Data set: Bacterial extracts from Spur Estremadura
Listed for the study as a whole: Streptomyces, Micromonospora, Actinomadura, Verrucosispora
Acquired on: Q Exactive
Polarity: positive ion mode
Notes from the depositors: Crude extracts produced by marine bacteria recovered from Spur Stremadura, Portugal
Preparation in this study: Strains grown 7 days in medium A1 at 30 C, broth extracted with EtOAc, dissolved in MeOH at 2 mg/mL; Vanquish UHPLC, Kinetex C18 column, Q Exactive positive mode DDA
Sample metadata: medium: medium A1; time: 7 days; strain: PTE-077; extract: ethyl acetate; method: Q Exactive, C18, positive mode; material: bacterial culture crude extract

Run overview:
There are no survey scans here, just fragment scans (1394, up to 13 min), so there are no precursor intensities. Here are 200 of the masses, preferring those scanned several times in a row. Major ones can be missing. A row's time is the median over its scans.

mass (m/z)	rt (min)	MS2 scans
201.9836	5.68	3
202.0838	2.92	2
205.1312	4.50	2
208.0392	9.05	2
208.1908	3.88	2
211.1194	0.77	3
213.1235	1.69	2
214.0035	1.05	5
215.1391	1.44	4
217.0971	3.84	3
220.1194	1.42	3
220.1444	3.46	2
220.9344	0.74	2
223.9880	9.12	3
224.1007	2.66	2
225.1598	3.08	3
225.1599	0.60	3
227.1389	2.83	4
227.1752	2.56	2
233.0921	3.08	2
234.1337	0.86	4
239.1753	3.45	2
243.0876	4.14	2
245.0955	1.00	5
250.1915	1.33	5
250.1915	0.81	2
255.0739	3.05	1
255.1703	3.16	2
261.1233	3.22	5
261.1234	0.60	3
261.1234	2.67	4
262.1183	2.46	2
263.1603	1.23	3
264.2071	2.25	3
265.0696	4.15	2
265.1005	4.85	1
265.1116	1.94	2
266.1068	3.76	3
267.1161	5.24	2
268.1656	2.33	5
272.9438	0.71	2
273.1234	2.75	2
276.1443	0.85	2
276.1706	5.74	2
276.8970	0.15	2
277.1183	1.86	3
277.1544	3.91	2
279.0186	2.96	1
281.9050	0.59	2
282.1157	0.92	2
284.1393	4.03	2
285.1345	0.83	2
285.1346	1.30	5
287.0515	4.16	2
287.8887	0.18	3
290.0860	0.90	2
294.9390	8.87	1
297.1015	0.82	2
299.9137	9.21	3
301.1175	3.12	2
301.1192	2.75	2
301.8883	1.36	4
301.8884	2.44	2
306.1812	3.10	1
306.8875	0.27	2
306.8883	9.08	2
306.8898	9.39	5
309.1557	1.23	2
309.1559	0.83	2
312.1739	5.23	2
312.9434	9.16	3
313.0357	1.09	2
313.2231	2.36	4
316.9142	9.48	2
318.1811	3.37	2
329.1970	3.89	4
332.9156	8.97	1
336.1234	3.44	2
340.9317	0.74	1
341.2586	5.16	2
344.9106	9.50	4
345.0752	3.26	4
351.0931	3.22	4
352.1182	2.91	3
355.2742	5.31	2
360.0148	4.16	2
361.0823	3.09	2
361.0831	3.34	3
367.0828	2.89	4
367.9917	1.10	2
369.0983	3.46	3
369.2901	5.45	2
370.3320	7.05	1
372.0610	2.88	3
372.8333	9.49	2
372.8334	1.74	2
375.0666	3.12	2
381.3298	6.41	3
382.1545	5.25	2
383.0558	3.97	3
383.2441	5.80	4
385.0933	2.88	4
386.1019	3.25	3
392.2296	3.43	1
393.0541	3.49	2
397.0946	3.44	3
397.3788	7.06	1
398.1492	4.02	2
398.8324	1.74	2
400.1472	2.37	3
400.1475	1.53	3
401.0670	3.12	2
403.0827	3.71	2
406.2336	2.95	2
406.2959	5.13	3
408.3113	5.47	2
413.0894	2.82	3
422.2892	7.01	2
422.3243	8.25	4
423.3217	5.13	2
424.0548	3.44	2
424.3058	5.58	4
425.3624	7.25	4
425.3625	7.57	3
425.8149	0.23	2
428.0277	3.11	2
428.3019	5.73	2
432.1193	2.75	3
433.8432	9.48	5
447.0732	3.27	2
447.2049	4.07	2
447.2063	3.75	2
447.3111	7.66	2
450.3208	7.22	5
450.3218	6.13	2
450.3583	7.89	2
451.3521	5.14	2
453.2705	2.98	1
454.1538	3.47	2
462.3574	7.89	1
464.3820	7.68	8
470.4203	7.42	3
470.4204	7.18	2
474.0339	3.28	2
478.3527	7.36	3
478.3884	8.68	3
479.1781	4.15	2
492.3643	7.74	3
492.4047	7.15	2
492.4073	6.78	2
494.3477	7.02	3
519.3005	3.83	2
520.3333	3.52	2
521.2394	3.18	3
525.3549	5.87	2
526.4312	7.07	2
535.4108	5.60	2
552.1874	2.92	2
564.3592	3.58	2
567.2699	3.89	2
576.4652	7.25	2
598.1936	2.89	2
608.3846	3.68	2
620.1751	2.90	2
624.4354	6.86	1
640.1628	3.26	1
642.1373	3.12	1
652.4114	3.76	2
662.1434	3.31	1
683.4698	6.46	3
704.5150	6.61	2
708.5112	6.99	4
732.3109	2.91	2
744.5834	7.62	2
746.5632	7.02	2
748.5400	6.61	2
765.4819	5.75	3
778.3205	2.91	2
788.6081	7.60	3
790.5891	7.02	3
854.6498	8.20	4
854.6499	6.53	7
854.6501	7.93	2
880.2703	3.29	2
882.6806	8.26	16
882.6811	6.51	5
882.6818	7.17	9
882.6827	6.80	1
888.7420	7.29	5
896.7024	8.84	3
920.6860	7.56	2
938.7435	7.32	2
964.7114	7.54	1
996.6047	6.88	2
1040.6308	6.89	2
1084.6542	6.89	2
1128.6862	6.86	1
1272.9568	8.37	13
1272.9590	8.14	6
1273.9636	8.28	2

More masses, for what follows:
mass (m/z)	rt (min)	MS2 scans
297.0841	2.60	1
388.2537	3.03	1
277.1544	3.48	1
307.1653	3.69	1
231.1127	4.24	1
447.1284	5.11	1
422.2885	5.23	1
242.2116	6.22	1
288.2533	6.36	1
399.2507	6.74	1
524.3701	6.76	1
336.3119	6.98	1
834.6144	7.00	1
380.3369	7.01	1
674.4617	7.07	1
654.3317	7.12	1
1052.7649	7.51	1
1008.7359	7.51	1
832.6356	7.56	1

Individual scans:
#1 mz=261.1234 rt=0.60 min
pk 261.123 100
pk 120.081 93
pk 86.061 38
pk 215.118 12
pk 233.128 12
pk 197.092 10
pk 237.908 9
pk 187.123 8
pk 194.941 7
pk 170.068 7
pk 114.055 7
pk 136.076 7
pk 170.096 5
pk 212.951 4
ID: Formula C14H16N2O3, ion [M+H]+. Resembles cyclo(-L-Phe-D-6-Hyp) (c1ccccc1CC1NC(=O)C2(O)CCCN2C1=O) but not peak for peak; possibly an isomer. Alternative with the same formula: cyclo(Phe-4-Hyp) (O=C1NC(Cc2ccccc2)C(=O)N2CC(O)CC12).
Peak assignments:
- 261.123 C14H17N2O3+ precursor
- 215.118 C13H15N2O+
- 187.123 C12H15N2+
- 170.096 C12H12N+
- 120.081 C8H10N+
- 114.055 C5H8NO2+
- 86.061 C4H8NO+

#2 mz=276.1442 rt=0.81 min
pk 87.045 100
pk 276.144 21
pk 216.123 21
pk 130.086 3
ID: Likely 2-[bis(2-acetyloxyethyl)amino]ethyl acetate, CC(=O)OCCN(CCOC(C)=O)CCOC(C)=O (C12H21NO6, [M+H]+).
Peak assignments:
- 276.144 C12H22NO6+ precursor
- 216.123 C10H18NO4+ (piece *CCN(CCOC(C)=O)CCOC(C)=O)
- 87.045 C4H7O2+ (piece *CCOC(C)=O)
Candidates for C12H21NO6 [M+H]+, with the chance of each:
- 2-[bis(2-acetyloxyethyl)amino]ethyl acetate, CC(=O)OCCN(CCOC(C)=O)CCOC(C)=O, p=76%
- not listed, p=24%

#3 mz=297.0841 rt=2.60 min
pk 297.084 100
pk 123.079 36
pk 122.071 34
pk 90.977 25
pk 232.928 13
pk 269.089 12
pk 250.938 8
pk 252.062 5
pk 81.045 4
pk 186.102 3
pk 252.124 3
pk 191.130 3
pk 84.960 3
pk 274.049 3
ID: Likely Cc1ncc(Cn2c(C)c(CCO)sc2=S)c(N)n1 (C12H16N4OS2, [M+H]+). Class: Diazines.
Peak assignments:
- 297.084 C12H17N4OS2+ precursor
- 269.089 C11H17N4S2+
- 252.062 C11H14N3S2+
- 191.130 C10H15N4+
- 186.102 C11H12N3+
- 123.079 C6H9N3+•
- 122.071 C6H8N3+ (piece *Cc1cnc(C)nc1N)
- 81.045 C4H5N2+
Candidates for C12H16N4OS2 [M+H]+, with the chance of each:
- Cc1ncc(Cn2c(C)c(CCO)sc2=S)c(N)n1, p=73%
- not listed, p=27%

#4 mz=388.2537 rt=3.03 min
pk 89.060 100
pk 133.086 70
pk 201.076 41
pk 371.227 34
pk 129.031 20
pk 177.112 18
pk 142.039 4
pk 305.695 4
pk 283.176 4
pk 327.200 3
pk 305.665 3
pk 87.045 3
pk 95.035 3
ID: Likely Octaethylene glycol, OCCOCCOCCOCCOCCOCCOCCOCCO (C16H34O9, [M+NH4]+).
Peak assignments:
- 371.227 C16H35O9+
- 201.076 C9H13O5+
- 177.112 C8H17O4+ (piece *CCOCCOCCOCCO)
- 133.086 C6H13O3+ (piece *CCOCCOCCO)
- 89.060 C4H9O2+ (piece *CCOCCO)
Candidates for C16H34O9 [M+NH4]+, with the chance of each:
- Octaethylene glycol, OCCOCCOCCOCCOCCOCCOCCOCCO, p=88%
- not listed, p=12%

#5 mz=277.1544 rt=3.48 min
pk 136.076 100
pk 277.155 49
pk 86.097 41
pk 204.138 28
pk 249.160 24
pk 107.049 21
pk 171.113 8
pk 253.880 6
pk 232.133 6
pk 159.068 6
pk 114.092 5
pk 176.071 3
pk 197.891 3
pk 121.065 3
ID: C15H20N2O3, [M+H]+: Cyclo(Tyr-Leu) or an isomer (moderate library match). CC(C)CC1NC(=O)C(Cc2ccc(O)cc2)NC1=O.
Peak assignments:
- 277.155 C15H21N2O3+ precursor
- 249.160 C14H21N2O2+
- 232.133 C14H18NO2+
- 204.138 C13H18NO+
- 171.113 C8H15N2O2+
- 136.076 C8H10NO+
- 121.065 C8H9O+
- 114.092 C6H12NO+
- 107.049 C7H7O+
- 86.097 C5H12N+

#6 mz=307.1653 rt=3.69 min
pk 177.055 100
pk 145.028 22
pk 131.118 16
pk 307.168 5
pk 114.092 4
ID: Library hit: N-(4-acetamidobutyl)-3-(4-hydroxy-3-methoxyphenyl)prop-2-enamide; C16H22N2O4; [M+H]+; COc1cc(C=CC(=O)NCCCCNC(C)=O)ccc1O.
Peak assignments:
- 307.168 C16H23N2O4+ precursor
- 177.055 C10H9O3+ feruloyl acylium
- 145.028 C9H5O2+
- 131.118 C6H15N2O+ (piece *NCCCCNC(C)=O)
- 114.092 C6H12NO+ (piece *CCCCNC(C)=O)

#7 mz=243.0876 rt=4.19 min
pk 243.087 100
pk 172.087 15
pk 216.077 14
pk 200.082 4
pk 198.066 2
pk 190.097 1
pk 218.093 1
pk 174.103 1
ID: C12H10N4O2, seen as [M+H]+. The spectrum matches lumichrome, Cc1cc2nc3nc(O)nc(O)c3nc2cc1C (MSI level 2).
Peak assignments:
- 243.087 C12H11N4O2+ precursor
- 216.077 C11H10N3O2+
- 200.082 C11H10N3O+
- 198.066 C11H8N3O+
- 172.087 C10H10N3+

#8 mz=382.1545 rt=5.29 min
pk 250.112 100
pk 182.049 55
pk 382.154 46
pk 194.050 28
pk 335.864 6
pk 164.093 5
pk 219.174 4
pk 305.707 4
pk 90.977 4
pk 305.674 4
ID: Likely CSc1nc(NCC=C(C)C)c2ncn(C3OC(CO)C(O)C3O)c2n1 (C16H23N5O4S, [M+H]+). Class: Purine nucleosides.
Peak assignments:
- 382.154 C16H24N5O4S+ precursor
- 250.112 C11H16N5S+ (piece *n1cnc2c(NCC=C(C)C)nc(SC)nc21)
- 194.050 C7H8N5S+
- 182.049 C6H8N5S+
- 164.093 C7H10N5+
Candidates for C16H23N5O4S [M+H]+, with the chance of each:
- CSc1nc(NCC=C(C)C)c2ncn(C3OC(CO)C(O)C3O)c2n1, p=76%
- not listed, p=24%

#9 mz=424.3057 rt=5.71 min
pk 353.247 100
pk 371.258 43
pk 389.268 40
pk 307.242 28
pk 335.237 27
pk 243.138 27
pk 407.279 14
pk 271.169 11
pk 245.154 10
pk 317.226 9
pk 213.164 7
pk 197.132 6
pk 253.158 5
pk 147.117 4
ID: 3-alpha-7-beta-12-keto, CC(CCC(=O)O)C1CCC2C3C(O)CC4CC(O)CCC4(C)C3CC(=O)C12C or a close isomer (C24H38O5, [M+NH4]+). Class: Steroids and steroid derivatives.
Peak assignments:
- 407.279 C24H39O5+
- 389.268 C24H37O4+
- 371.258 C24H35O3+
- 353.247 C24H33O2+
- 335.237 C24H31O+
- 307.242 C23H31+
- 213.164 C16H21+
- 197.132 C15H17+
- 147.117 C11H15+
Candidates for C24H38O5 [M+NH4]+, with the chance of each:
- 3-alpha-7-beta-12-keto, CC(CCC(=O)O)C1CCC2C3C(O)CC4CC(O)CCC4(C)C3CC(=O)C12C, p=45%
- not listed, p=55%

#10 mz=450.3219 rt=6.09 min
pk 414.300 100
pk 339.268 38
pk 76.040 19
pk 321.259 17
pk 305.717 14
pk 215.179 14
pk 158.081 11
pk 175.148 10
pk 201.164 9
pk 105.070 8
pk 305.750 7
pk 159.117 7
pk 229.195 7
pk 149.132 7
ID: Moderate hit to Glycoursodeoxycholic acid, C12(C)CCC3C(C(O)CC4CC(O)CCC43C)C1CCC2C(C)CCC(=O)NCC(=O)O; C26H43NO5 as [M+H]+. The formula is firmer than the structure. Alternative with the same formula: glycodeoxycholic acid (CC(CCC(=O)NCC(=O)O)C1CCC2C3CCC4CC(O)CCC4(C)C3CC(O)C12C).
Peak assignments:
- 414.300 C26H40NO3+
- 339.268 C24H35O+
- 229.195 C17H25+
- 215.179 C16H23+
- 201.164 C15H21+
- 175.148 C13H19+
- 159.117 C12H15+
- 158.081 C7H12NO3+
- 149.132 C11H17+
- 105.070 C8H9+
- 76.040 C2H6NO2+

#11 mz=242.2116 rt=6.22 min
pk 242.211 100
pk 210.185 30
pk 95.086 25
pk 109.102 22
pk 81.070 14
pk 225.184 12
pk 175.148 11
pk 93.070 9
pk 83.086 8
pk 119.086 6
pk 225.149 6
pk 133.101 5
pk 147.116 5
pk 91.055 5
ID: Tentatively methyl (Z)-13-aminotridec-8-enoate, COC(=O)CCCCCCC=CCCCCN or a related isomer (C14H27NO2, [M+H]+).
Peak assignments:
- 242.211 C14H28NO2+ precursor
- 225.184 C14H25O2+
- 210.185 C13H24NO+
- 175.148 C13H19+
- 147.116 C11H15+
- 133.101 C10H13+
- 119.086 C9H11+
- 109.102 C8H13+
- 95.086 C7H11+
- 93.070 C7H9+
- 91.055 C7H7+
- 83.086 C6H11+
- 81.070 C6H9+

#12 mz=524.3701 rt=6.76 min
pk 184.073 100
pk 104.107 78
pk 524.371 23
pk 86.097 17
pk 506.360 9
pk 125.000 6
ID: Lipid: LPC 18:0 (C26H54NO7P, [M+H]+).
Peak assignments:
- 524.371 C26H55NO7P+ precursor
- 506.360 C26H53NO6P+
- 184.073 C5H15NO4P+
- 125.000 C2H6O4P+
- 104.107 C5H14NO+
- 86.097 C5H12N+

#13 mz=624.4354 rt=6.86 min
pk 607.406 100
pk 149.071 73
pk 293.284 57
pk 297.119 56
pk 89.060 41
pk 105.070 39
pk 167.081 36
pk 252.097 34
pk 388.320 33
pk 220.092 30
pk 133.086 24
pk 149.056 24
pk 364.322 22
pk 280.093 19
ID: Tentatively Rakicidin A, C=C1C=CC(=O)N(C)CC(=O)NC(C(O)C(N)=O)C(=O)OC(C(C)CCCCCCCCCCCC(C)C)C(C)C(=O)N1 or a related isomer (C32H54N4O7, [M+NH4]+).
Peak assignments:
- 607.406 C32H55N4O7+
- 388.320 C25H42NO2+
- 364.322 C23H42NO2+
- 297.119 C12H17N4O5+
- 293.284 C20H37O+
- 280.093 C12H14N3O5+
- 252.097 C11H14N3O4+
- 220.092 C7H14N3O5+
- 167.081 C8H11N2O2+
- 149.071 C8H9N2O+
- 149.056 C4H9N2O4+
- 105.070 C8H9+
Candidates for C32H54N4O7 [M+NH4]+, with the chance of each:
- Rakicidin A, C=C1C=CC(=O)N(C)CC(=O)NC(C(O)C(N)=O)C(=O)OC(C(C)CCCCCCCCCCCC(C)C)C(C)C(=O)N1, p=29%
- Rakicidin H, C=C1C=CC(=O)N(C)CC(=O)NC(C(O)C(N)=O)C(=O)OC(C(C)CCCCCCCCCCCCCC)C(C)C(=O)N1, p=13%
- C=C1C=CC(=O)N(C)CC(=O)NC(C(O)C(N)=O)C(=O)OC(C(C)CCCCCCCCCCCCC(C)C)CC(=O)N1, p=6%
- not listed, p=52%

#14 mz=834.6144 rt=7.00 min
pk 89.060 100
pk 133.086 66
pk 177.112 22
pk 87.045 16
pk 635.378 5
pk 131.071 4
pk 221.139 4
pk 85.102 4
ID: Tentatively CCCCCCCCCCCCCOCCOCCOCCOCCOCCOCCOCCOCCOCCOCCOCCOCCOCCOCCO or a related isomer (C41H84O15, [M+NH4]+).
Peak assignments:
- 177.112 C8H17O4+
- 133.086 C6H13O3+
- 89.060 C4H9O2+
- 87.045 C4H7O2+

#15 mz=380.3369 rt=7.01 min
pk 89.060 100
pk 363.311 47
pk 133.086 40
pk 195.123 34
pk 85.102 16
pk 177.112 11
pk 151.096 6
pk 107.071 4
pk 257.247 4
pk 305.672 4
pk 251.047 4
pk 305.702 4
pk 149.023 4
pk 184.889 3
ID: Likely 3,6,9,12-Tetraoxatetracosan-1-ol, CCCCCCCCCCCCOCCOCCOCCOCCO or a close isomer (C20H42O5, [M+NH4]+). Class: Organooxygen compounds.
Peak assignments:
- 363.311 C20H43O5+
- 195.123 C8H19O5+
- 151.096 C6H15O4+
- 107.071 C4H11O3+
- 85.102 C6H13+

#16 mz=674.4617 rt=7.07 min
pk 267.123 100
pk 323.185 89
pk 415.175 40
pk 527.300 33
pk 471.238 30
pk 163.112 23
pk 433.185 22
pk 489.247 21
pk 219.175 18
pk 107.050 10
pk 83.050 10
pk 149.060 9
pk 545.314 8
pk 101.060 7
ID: Likely CC(C)(C)c1cc(CCC(=O)OCC(CO)(CO)COC(=O)CCc2cc(C(C)(C)C)c(O)c(C(C)(C)C)c2)cc(C(C)(C)C)c1O (C39H60O8, [M+NH4]+).
Peak assignments:
- 489.247 C27H37O8+
- 433.185 C23H29O8+
- 323.185 C18H27O5+
- 267.123 C14H19O5+
- 219.175 C15H23O+ (piece *Cc1cc(C(C)(C)C)c(O)c(C(C)(C)C)c1)
- 163.112 C11H15O+
- 149.060 C9H9O2+
- 107.050 C7H7O+ hydroxybenzyl
- 101.060 C5H9O2+
- 83.050 C5H7O+
Candidates for C39H60O8 [M+NH4]+, with the chance of each:
- CC(C)(C)c1cc(CCC(=O)OCC(CO)(CO)COC(=O)CCc2cc(C(C)(C)C)c(O)c(C(C)(C)C)c2)cc(C(C)(C)C)c1O, p=77%
- not listed, p=23%

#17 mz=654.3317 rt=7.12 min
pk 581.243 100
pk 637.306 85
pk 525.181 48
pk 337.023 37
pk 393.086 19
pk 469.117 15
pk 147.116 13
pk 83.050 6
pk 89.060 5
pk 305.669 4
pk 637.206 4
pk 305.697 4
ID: [M+NH4]+ of C33H50O8P2; best candidate, uncertain: CC(C)(C)c1ccc(OP2(=O)OCC3(CO2)COP(=O)(Oc2ccc(C(C)(C)C)cc2C(C)(C)C)OC3)c(C(C)(C)C)c1.
Peak assignments:
- 637.306 C33H51O8P2+
- 581.243 C29H43O8P2+
- 525.181 C25H35O8P2+
- 469.117 C21H27O8P2+
- 393.086 C15H23O8P2+
- 337.023 C11H15O8P2+
- 147.116 C11H15+
- 83.050 C5H7O+
Candidates for C33H50O8P2 [M+NH4]+, with the chance of each:
- CC(C)(C)c1ccc(OP2(=O)OCC3(CO2)COP(=O)(Oc2ccc(C(C)(C)C)cc2C(C)(C)C)OC3)c(C(C)(C)C)c1, p=66%
- not listed, p=34%

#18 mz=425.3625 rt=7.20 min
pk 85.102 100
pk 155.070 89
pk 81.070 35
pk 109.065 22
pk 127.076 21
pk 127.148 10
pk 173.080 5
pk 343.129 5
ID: Likely DINCH, CC(C)CCCCCCOC(=O)C1CCCCC1C(=O)OCCCCCCC(C)C (C26H48O4, [M+H]+). Class: Fatty Acyls.
Peak assignments:
- 173.080 C8H13O4+
- 155.070 C8H11O3+
- 127.148 C9H19+ (piece *CCCCCCC(C)C)
- 127.076 C7H11O2+
- 109.065 C7H9O+
- 85.102 C6H13+ (piece *CCCC(C)C)
- 81.070 C6H9+
Candidates for C26H48O4 [M+H]+, with the chance of each:
- DINCH, CC(C)CCCCCCOC(=O)C1CCCCC1C(=O)OCCCCCCC(C)C, p=82%
- dinonyl cyclohexane-1,2-dicarboxylate, CCCCCCCCCOC(=O)C1CCCCC1C(=O)OCCCCCCCCC, p=4%
- not listed, p=14%

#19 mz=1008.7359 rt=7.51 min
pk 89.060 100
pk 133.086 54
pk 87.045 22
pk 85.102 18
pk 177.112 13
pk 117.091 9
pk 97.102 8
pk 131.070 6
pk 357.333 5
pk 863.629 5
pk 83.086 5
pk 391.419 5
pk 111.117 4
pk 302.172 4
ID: Tentatively CCCCCCCCCCCCCCCCOCCOCCOCCOCCOCCOCCOCCOCCOCCOCCOCCOCCOCCOCCOCCOCCOCCO or a related isomer (C50H102O18, [M+NH4]+).
Peak assignments:
- 177.112 C8H17O4+
- 133.086 C6H13O3+
- 131.070 C6H11O3+
- 117.091 C6H13O2+
- 111.117 C8H15+
- 97.102 C7H13+
- 89.060 C4H9O2+
- 87.045 C4H7O2+
- 85.102 C6H13+
- 83.086 C6H11+

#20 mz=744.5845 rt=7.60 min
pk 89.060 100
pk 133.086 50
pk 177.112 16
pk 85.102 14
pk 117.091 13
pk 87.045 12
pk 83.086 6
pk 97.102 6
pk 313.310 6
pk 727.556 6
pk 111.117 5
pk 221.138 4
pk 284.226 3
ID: Tentatively CCCCCCCCCCCCCCCCOCCOCCOCCOCCOCCOCCOCCOCCOCCOCCOCCO or a related isomer (C38H78O12, [M+NH4]+).
Peak assignments:
- 727.556 C38H79O12+
- 313.310 C20H41O2+
- 177.112 C8H17O4+
- 133.086 C6H13O3+
- 117.091 C6H13O2+
- 111.117 C8H15+
- 97.102 C7H13+
- 89.060 C4H9O2+
- 87.045 C4H7O2+
- 85.102 C6H13+
- 83.086 C6H11+

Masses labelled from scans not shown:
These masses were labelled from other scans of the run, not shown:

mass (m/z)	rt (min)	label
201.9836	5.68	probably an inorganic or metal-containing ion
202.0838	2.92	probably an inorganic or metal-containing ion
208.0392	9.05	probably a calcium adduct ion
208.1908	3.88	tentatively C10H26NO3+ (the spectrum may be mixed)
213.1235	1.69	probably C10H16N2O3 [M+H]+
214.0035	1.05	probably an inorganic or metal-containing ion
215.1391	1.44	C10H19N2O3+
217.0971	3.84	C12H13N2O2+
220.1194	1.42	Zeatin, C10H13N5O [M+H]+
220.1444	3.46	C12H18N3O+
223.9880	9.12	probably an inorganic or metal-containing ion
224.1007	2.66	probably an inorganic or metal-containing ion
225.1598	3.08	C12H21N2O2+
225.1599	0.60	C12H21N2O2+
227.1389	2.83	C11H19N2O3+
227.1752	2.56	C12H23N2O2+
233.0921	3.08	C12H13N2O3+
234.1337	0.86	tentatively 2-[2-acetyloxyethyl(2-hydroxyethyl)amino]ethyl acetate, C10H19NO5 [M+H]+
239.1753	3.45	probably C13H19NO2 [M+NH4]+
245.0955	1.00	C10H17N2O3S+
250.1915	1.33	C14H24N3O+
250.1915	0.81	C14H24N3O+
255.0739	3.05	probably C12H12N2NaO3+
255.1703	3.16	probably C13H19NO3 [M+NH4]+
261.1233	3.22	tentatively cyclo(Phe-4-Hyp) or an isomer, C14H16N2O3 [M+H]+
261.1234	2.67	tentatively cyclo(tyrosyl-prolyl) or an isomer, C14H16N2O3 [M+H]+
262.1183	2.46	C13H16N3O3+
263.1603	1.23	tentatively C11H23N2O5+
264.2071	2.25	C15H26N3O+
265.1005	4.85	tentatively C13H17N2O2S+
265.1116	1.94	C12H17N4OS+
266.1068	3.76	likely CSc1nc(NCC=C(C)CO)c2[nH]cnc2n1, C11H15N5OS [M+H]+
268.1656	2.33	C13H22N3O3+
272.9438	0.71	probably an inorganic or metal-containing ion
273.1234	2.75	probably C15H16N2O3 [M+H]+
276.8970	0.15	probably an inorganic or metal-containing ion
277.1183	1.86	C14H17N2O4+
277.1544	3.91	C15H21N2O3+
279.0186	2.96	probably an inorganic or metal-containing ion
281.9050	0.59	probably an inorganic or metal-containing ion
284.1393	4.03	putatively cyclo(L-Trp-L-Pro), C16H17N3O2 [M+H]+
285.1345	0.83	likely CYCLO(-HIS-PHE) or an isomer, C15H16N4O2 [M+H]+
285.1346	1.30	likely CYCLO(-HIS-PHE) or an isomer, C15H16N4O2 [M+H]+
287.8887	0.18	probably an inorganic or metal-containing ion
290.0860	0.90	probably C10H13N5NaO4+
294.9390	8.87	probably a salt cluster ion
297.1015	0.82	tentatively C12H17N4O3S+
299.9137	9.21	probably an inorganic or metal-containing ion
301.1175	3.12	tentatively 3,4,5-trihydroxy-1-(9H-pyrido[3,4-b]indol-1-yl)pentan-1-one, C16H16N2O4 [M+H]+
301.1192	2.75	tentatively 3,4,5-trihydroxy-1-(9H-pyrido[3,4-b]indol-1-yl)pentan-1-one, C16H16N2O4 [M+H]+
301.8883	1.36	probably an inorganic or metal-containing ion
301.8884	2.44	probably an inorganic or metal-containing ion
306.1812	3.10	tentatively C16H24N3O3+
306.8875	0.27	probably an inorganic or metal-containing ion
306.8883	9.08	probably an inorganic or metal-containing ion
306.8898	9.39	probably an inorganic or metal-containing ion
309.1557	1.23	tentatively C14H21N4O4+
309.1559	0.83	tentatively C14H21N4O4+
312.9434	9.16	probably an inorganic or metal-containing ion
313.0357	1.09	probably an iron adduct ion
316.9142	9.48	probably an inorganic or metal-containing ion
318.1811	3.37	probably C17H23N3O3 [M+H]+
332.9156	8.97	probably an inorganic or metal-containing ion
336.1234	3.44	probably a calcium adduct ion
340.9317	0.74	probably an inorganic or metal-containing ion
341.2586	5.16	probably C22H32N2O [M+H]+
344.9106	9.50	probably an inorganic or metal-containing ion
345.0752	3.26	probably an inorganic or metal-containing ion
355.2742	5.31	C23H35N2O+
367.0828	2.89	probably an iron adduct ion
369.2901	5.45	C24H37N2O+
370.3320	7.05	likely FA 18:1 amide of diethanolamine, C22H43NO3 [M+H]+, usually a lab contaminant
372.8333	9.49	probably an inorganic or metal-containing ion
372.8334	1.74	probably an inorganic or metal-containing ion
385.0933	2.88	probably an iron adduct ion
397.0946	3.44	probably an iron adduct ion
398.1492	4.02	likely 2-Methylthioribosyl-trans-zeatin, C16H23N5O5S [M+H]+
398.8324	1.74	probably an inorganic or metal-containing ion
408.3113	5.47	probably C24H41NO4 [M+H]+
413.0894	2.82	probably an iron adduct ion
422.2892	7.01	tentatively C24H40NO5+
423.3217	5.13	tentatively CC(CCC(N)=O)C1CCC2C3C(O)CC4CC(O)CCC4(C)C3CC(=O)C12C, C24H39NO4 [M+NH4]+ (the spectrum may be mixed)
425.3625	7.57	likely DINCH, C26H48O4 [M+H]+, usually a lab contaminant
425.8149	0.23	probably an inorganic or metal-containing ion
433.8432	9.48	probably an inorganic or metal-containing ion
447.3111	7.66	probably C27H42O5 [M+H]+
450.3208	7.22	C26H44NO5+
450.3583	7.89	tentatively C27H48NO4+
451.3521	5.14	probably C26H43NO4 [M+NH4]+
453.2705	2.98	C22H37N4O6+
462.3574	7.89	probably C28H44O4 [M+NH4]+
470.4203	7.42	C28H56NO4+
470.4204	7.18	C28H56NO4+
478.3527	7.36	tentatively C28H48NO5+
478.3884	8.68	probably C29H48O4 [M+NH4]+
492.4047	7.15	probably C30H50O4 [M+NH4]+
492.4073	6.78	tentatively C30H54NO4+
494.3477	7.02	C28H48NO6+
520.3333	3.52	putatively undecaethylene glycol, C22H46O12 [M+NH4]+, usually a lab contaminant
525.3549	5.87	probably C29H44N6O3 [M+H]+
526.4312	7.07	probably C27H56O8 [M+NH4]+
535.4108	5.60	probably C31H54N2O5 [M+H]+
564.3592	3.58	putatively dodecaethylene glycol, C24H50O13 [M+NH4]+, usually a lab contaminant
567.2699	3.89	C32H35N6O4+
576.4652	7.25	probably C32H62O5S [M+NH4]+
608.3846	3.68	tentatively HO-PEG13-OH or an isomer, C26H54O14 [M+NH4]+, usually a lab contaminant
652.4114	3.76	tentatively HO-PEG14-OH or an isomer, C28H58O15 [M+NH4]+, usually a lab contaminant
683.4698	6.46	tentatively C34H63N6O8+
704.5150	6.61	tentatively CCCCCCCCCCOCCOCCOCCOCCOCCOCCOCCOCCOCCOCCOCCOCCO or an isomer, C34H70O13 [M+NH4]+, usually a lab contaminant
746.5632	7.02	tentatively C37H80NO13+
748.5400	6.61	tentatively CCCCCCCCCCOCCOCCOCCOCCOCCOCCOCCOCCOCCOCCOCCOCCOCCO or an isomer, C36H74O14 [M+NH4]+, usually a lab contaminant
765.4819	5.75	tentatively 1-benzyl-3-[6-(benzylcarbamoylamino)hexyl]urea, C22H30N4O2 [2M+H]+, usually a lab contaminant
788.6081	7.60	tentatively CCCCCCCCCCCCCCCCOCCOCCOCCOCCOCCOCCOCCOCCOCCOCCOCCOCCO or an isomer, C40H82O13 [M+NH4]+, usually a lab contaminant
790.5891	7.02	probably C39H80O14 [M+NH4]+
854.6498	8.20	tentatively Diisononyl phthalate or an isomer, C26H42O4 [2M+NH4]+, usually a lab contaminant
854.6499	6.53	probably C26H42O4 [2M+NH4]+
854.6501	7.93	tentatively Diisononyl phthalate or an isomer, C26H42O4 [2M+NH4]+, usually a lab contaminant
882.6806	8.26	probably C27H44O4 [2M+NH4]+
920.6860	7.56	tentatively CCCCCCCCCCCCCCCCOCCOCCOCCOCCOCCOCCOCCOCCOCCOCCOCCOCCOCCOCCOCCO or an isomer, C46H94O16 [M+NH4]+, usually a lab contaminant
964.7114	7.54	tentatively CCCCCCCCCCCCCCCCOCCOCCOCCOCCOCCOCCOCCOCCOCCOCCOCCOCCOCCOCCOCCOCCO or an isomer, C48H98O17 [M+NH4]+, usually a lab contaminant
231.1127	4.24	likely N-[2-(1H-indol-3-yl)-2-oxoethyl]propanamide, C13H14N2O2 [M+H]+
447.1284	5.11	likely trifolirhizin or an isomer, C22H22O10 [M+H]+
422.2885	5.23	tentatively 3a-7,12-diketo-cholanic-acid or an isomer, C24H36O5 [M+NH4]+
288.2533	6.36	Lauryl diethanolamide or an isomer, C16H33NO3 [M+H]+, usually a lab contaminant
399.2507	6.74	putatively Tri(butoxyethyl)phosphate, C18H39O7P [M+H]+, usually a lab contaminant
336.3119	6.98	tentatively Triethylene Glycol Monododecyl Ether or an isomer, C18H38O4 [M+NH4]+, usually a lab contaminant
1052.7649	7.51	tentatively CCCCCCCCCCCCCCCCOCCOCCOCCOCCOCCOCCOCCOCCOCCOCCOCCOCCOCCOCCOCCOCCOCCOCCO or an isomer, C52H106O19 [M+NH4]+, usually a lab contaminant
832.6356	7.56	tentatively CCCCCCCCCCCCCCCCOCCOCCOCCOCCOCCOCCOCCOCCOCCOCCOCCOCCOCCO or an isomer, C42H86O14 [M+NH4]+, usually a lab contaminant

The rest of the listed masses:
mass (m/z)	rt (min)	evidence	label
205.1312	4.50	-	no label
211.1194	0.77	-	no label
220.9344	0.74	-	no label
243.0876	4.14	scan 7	putatively lumichrome, C12H10N4O2 [M+H]+
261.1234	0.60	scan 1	tentatively cyclo(-L-Phe-D-6-Hyp) or an isomer, C14H16N2O3 [M+H]+
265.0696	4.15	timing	probably [M+Na]+ of the molecule that gives 243.0876 (putatively lumichrome)
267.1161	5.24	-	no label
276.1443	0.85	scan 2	likely 2-[bis(2-acetyloxyethyl)amino]ethyl acetate, C12H21NO6 [M+H]+, usually a lab contaminant
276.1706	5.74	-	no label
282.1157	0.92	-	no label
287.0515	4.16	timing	probably [M+2Na-H]+ of the molecule that gives 243.0876 (putatively lumichrome)
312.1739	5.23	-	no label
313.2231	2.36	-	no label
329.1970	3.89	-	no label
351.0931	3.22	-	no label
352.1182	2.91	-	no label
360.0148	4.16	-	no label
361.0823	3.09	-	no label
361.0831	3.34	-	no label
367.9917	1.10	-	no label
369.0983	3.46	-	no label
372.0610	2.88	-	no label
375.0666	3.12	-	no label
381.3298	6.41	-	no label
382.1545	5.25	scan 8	likely CSc1nc(NCC=C(C)C)c2ncn(C3OC(CO)C(O)C3O)c2n1, C16H23N5O4S [M+H]+
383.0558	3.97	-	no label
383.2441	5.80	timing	probably [M+H]+ of the molecule that gives 765.4819 (C22H30N4O2), usually a lab contaminant
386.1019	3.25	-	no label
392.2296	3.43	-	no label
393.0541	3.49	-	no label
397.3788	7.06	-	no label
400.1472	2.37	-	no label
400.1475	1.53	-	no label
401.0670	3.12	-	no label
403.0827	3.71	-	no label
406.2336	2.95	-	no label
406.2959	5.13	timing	probably [M+H]+ of the molecule that gives 423.3217 (C24H39NO4)
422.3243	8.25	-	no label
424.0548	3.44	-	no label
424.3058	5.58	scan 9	3-alpha-7-beta-12-keto or an isomer, C24H38O5 [M+NH4]+
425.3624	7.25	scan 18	likely DINCH, C26H48O4 [M+H]+, usually a lab contaminant
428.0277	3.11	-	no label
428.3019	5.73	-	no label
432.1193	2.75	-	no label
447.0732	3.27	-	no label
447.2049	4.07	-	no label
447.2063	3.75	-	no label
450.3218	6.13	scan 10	tentatively Glycoursodeoxycholic acid or an isomer, C26H43NO5 [M+H]+
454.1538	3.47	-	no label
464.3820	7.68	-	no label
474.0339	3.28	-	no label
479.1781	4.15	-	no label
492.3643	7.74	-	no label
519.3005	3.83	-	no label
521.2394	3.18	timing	probably [2M+H]+ of the molecule that gives 261.1233 (tentatively cyclo(Phe-4-Hyp) or an isomer)
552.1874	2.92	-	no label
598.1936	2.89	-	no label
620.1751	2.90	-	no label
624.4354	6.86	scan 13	tentatively Rakicidin A or an isomer, C32H54N4O7 [M+NH4]+
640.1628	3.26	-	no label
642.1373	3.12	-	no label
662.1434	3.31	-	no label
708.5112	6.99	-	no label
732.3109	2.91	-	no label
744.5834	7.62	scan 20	tentatively CCCCCCCCCCCCCCCCOCCOCCOCCOCCOCCOCCOCCOCCOCCOCCOCCO or an isomer, C38H78O12 [M+NH4]+, usually a lab contaminant
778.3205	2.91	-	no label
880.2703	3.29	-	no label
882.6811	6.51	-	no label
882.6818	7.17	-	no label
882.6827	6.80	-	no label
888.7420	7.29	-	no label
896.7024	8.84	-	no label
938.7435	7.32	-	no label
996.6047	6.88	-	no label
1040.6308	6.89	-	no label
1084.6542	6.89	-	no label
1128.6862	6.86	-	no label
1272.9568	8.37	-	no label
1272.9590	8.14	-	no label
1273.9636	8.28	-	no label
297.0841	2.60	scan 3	likely Cc1ncc(Cn2c(C)c(CCO)sc2=S)c(N)n1, C12H16N4OS2 [M+H]+
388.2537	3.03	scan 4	likely Octaethylene glycol, C16H34O9 [M+NH4]+, usually a lab contaminant
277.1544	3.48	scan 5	tentatively Cyclo(Tyr-Leu) or an isomer, C15H20N2O3 [M+H]+
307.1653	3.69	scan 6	putatively N-(4-acetamidobutyl)-3-(4-hydroxy-3-methoxyphenyl)prop-2-enamide, C16H22N2O4 [M+H]+
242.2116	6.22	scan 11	tentatively methyl (Z)-13-aminotridec-8-enoate or an isomer, C14H27NO2 [M+H]+
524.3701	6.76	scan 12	LPC 18:0, C26H54NO7P [M+H]+
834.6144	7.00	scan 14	tentatively CCCCCCCCCCCCCOCCOCCOCCOCCOCCOCCOCCOCCOCCOCCOCCOCCOCCOCCO or an isomer, C41H84O15 [M+NH4]+, usually a lab contaminant
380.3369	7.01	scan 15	likely 3,6,9,12-Tetraoxatetracosan-1-ol or an isomer, C20H42O5 [M+NH4]+, usually a lab contaminant
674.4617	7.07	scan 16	likely CC(C)(C)c1cc(CCC(=O)OCC(CO)(CO)COC(=O)CCc2cc(C(C)(C)C)c(O)c(C(C)(C)C)c2)cc(C(C)(C)C)c1O, C39H60O8 [M+NH4]+, usually a lab contaminant
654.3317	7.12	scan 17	tentatively CC(C)(C)c1ccc(OP2(=O)OCC3(CO2)COP(=O)(Oc2ccc(C(C)(C)C)cc2C(C)(C)C)OC3)c(C(C)(C)C)c1, C33H50O8P2 [M+NH4]+, usually a lab contaminant
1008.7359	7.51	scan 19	tentatively CCCCCCCCCCCCCCCCOCCOCCOCCOCCOCCOCCOCCOCCOCCOCCOCCOCCOCCOCCOCCOCCOCCO or an isomer, C50H102O18 [M+NH4]+, usually a lab contaminant

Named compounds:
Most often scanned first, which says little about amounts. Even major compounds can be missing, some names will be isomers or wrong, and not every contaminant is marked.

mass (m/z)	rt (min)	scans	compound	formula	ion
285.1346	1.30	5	likely CYCLO(-HIS-PHE) or an isomer	C15H16N4O2	[M+H]+
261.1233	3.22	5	tentatively cyclo(Phe-4-Hyp) or an isomer	C14H16N2O3	[M+H]+
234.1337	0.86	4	tentatively 2-[2-acetyloxyethyl(2-hydroxyethyl)amino]ethyl acetate	C10H19NO5	[M+H]+
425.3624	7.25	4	likely DINCH, usually a lab contaminant	C26H48O4	[M+H]+
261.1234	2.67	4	tentatively cyclo(tyrosyl-prolyl) or an isomer	C14H16N2O3	[M+H]+
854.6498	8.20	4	tentatively Diisononyl phthalate or an isomer, usually a lab contaminant	C26H42O4	[2M+NH4]+
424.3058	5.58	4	3-alpha-7-beta-12-keto or an isomer	C24H38O5	[M+NH4]+
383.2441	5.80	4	tentatively 1-benzyl-3-[6-(benzylcarbamoylamino)hexyl]urea, usually a lab contaminant	C22H30N4O2	probably [M+H]+
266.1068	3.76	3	likely CSc1nc(NCC=C(C)CO)c2[nH]cnc2n1	C11H15N5OS	[M+H]+
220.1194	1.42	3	Zeatin	C10H13N5O	[M+H]+
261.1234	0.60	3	tentatively cyclo(-L-Phe-D-6-Hyp) or an isomer	C14H16N2O3	[M+H]+
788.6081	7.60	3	tentatively CCCCCCCCCCCCCCCCOCCOCCOCCOCCOCCOCCOCCOCCOCCOCCOCCOCCO or an isomer, usually a lab contaminant	C40H82O13	[M+NH4]+
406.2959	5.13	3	tentatively CC(CCC(N)=O)C1CCC2C3C(O)CC4CC(O)CCC4(C)C3CC(=O)C12C (the spectrum may be mixed)	C24H39NO4	probably [M+H]+
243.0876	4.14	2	putatively lumichrome	C12H10N4O2	[M+H]+
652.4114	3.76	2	tentatively HO-PEG14-OH or an isomer, usually a lab contaminant	C28H58O15	[M+NH4]+
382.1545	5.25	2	likely CSc1nc(NCC=C(C)C)c2ncn(C3OC(CO)C(O)C3O)c2n1	C16H23N5O4S	[M+H]+
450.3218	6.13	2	tentatively Glycoursodeoxycholic acid or an isomer	C26H43NO5	[M+H]+
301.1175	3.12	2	tentatively 3,4,5-trihydroxy-1-(9H-pyrido[3,4-b]indol-1-yl)pentan-1-one	C16H16N2O4	[M+H]+
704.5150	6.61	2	tentatively CCCCCCCCCCOCCOCCOCCOCCOCCOCCOCCOCCOCCOCCOCCOCCO or an isomer, usually a lab contaminant	C34H70O13	[M+NH4]+
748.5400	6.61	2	tentatively CCCCCCCCCCOCCOCCOCCOCCOCCOCCOCCOCCOCCOCCOCCOCCOCCO or an isomer, usually a lab contaminant	C36H74O14	[M+NH4]+
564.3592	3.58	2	putatively dodecaethylene glycol, usually a lab contaminant	C24H50O13	[M+NH4]+
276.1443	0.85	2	likely 2-[bis(2-acetyloxyethyl)amino]ethyl acetate, usually a lab contaminant	C12H21NO6	[M+H]+
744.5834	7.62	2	tentatively CCCCCCCCCCCCCCCCOCCOCCOCCOCCOCCOCCOCCOCCOCCOCCOCCO or an isomer, usually a lab contaminant	C38H78O12	[M+NH4]+
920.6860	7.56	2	tentatively CCCCCCCCCCCCCCCCOCCOCCOCCOCCOCCOCCOCCOCCOCCOCCOCCOCCOCCOCCOCCO or an isomer, usually a lab contaminant	C46H94O16	[M+NH4]+
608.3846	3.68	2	tentatively HO-PEG13-OH or an isomer, usually a lab contaminant	C26H54O14	[M+NH4]+
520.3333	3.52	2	putatively undecaethylene glycol, usually a lab contaminant	C22H46O12	[M+NH4]+
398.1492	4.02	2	likely 2-Methylthioribosyl-trans-zeatin	C16H23N5O5S	[M+H]+
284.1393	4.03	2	putatively cyclo(L-Trp-L-Pro)	C16H17N3O2	[M+H]+
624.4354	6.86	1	tentatively Rakicidin A or an isomer	C32H54N4O7	[M+NH4]+
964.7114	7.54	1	tentatively CCCCCCCCCCCCCCCCOCCOCCOCCOCCOCCOCCOCCOCCOCCOCCOCCOCCOCCOCCOCCOCCO or an isomer, usually a lab contaminant	C48H98O17	[M+NH4]+
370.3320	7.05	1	likely FA 18:1 amide of diethanolamine, usually a lab contaminant	C22H43NO3	[M+H]+
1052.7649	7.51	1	tentatively CCCCCCCCCCCCCCCCOCCOCCOCCOCCOCCOCCOCCOCCOCCOCCOCCOCCOCCOCCOCCOCCOCCOCCO or an isomer, usually a lab contaminant	C52H106O19	[M+NH4]+
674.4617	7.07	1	likely CC(C)(C)c1cc(CCC(=O)OCC(CO)(CO)COC(=O)CCc2cc(C(C)(C)C)c(O)c(C(C)(C)C)c2)cc(C(C)(C)C)c1O, usually a lab contaminant	C39H60O8	[M+NH4]+
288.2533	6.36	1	Lauryl diethanolamide or an isomer, usually a lab contaminant	C16H33NO3	[M+H]+
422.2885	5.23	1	tentatively 3a-7,12-diketo-cholanic-acid or an isomer	C24H36O5	[M+NH4]+
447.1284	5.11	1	likely trifolirhizin or an isomer	C22H22O10	[M+H]+
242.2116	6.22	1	tentatively methyl (Z)-13-aminotridec-8-enoate or an isomer	C14H27NO2	[M+H]+
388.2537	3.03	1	likely Octaethylene glycol, usually a lab contaminant	C16H34O9	[M+NH4]+
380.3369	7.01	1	likely 3,6,9,12-Tetraoxatetracosan-1-ol or an isomer, usually a lab contaminant	C20H42O5	[M+NH4]+
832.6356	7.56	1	tentatively CCCCCCCCCCCCCCCCOCCOCCOCCOCCOCCOCCOCCOCCOCCOCCOCCOCCOCCO or an isomer, usually a lab contaminant	C42H86O14	[M+NH4]+
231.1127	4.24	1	likely N-[2-(1H-indol-3-yl)-2-oxoethyl]propanamide	C13H14N2O2	[M+H]+
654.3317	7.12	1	tentatively CC(C)(C)c1ccc(OP2(=O)OCC3(CO2)COP(=O)(Oc2ccc(C(C)(C)C)cc2C(C)(C)C)OC3)c(C(C)(C)C)c1, usually a lab contaminant	C33H50O8P2	[M+NH4]+
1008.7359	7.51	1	tentatively CCCCCCCCCCCCCCCCOCCOCCOCCOCCOCCOCCOCCOCCOCCOCCOCCOCCOCCOCCOCCOCCOCCO or an isomer, usually a lab contaminant	C50H102O18	[M+NH4]+
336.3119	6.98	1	tentatively Triethylene Glycol Monododecyl Ether or an isomer, usually a lab contaminant	C18H38O4	[M+NH4]+
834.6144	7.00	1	tentatively CCCCCCCCCCCCCOCCOCCOCCOCCOCCOCCOCCOCCOCCOCCOCCOCCOCCOCCO or an isomer, usually a lab contaminant	C41H84O15	[M+NH4]+
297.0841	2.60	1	likely Cc1ncc(Cn2c(C)c(CCO)sc2=S)c(N)n1	C12H16N4OS2	[M+H]+
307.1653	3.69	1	putatively N-(4-acetamidobutyl)-3-(4-hydroxy-3-methoxyphenyl)prop-2-enamide	C16H22N2O4	[M+H]+
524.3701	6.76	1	LPC 18:0	C26H54NO7P	[M+H]+
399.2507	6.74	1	putatively Tri(butoxyethyl)phosphate, usually a lab contaminant	C18H39O7P	[M+H]+
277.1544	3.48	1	tentatively Cyclo(Tyr-Leu) or an isomer	C15H20N2O3	[M+H]+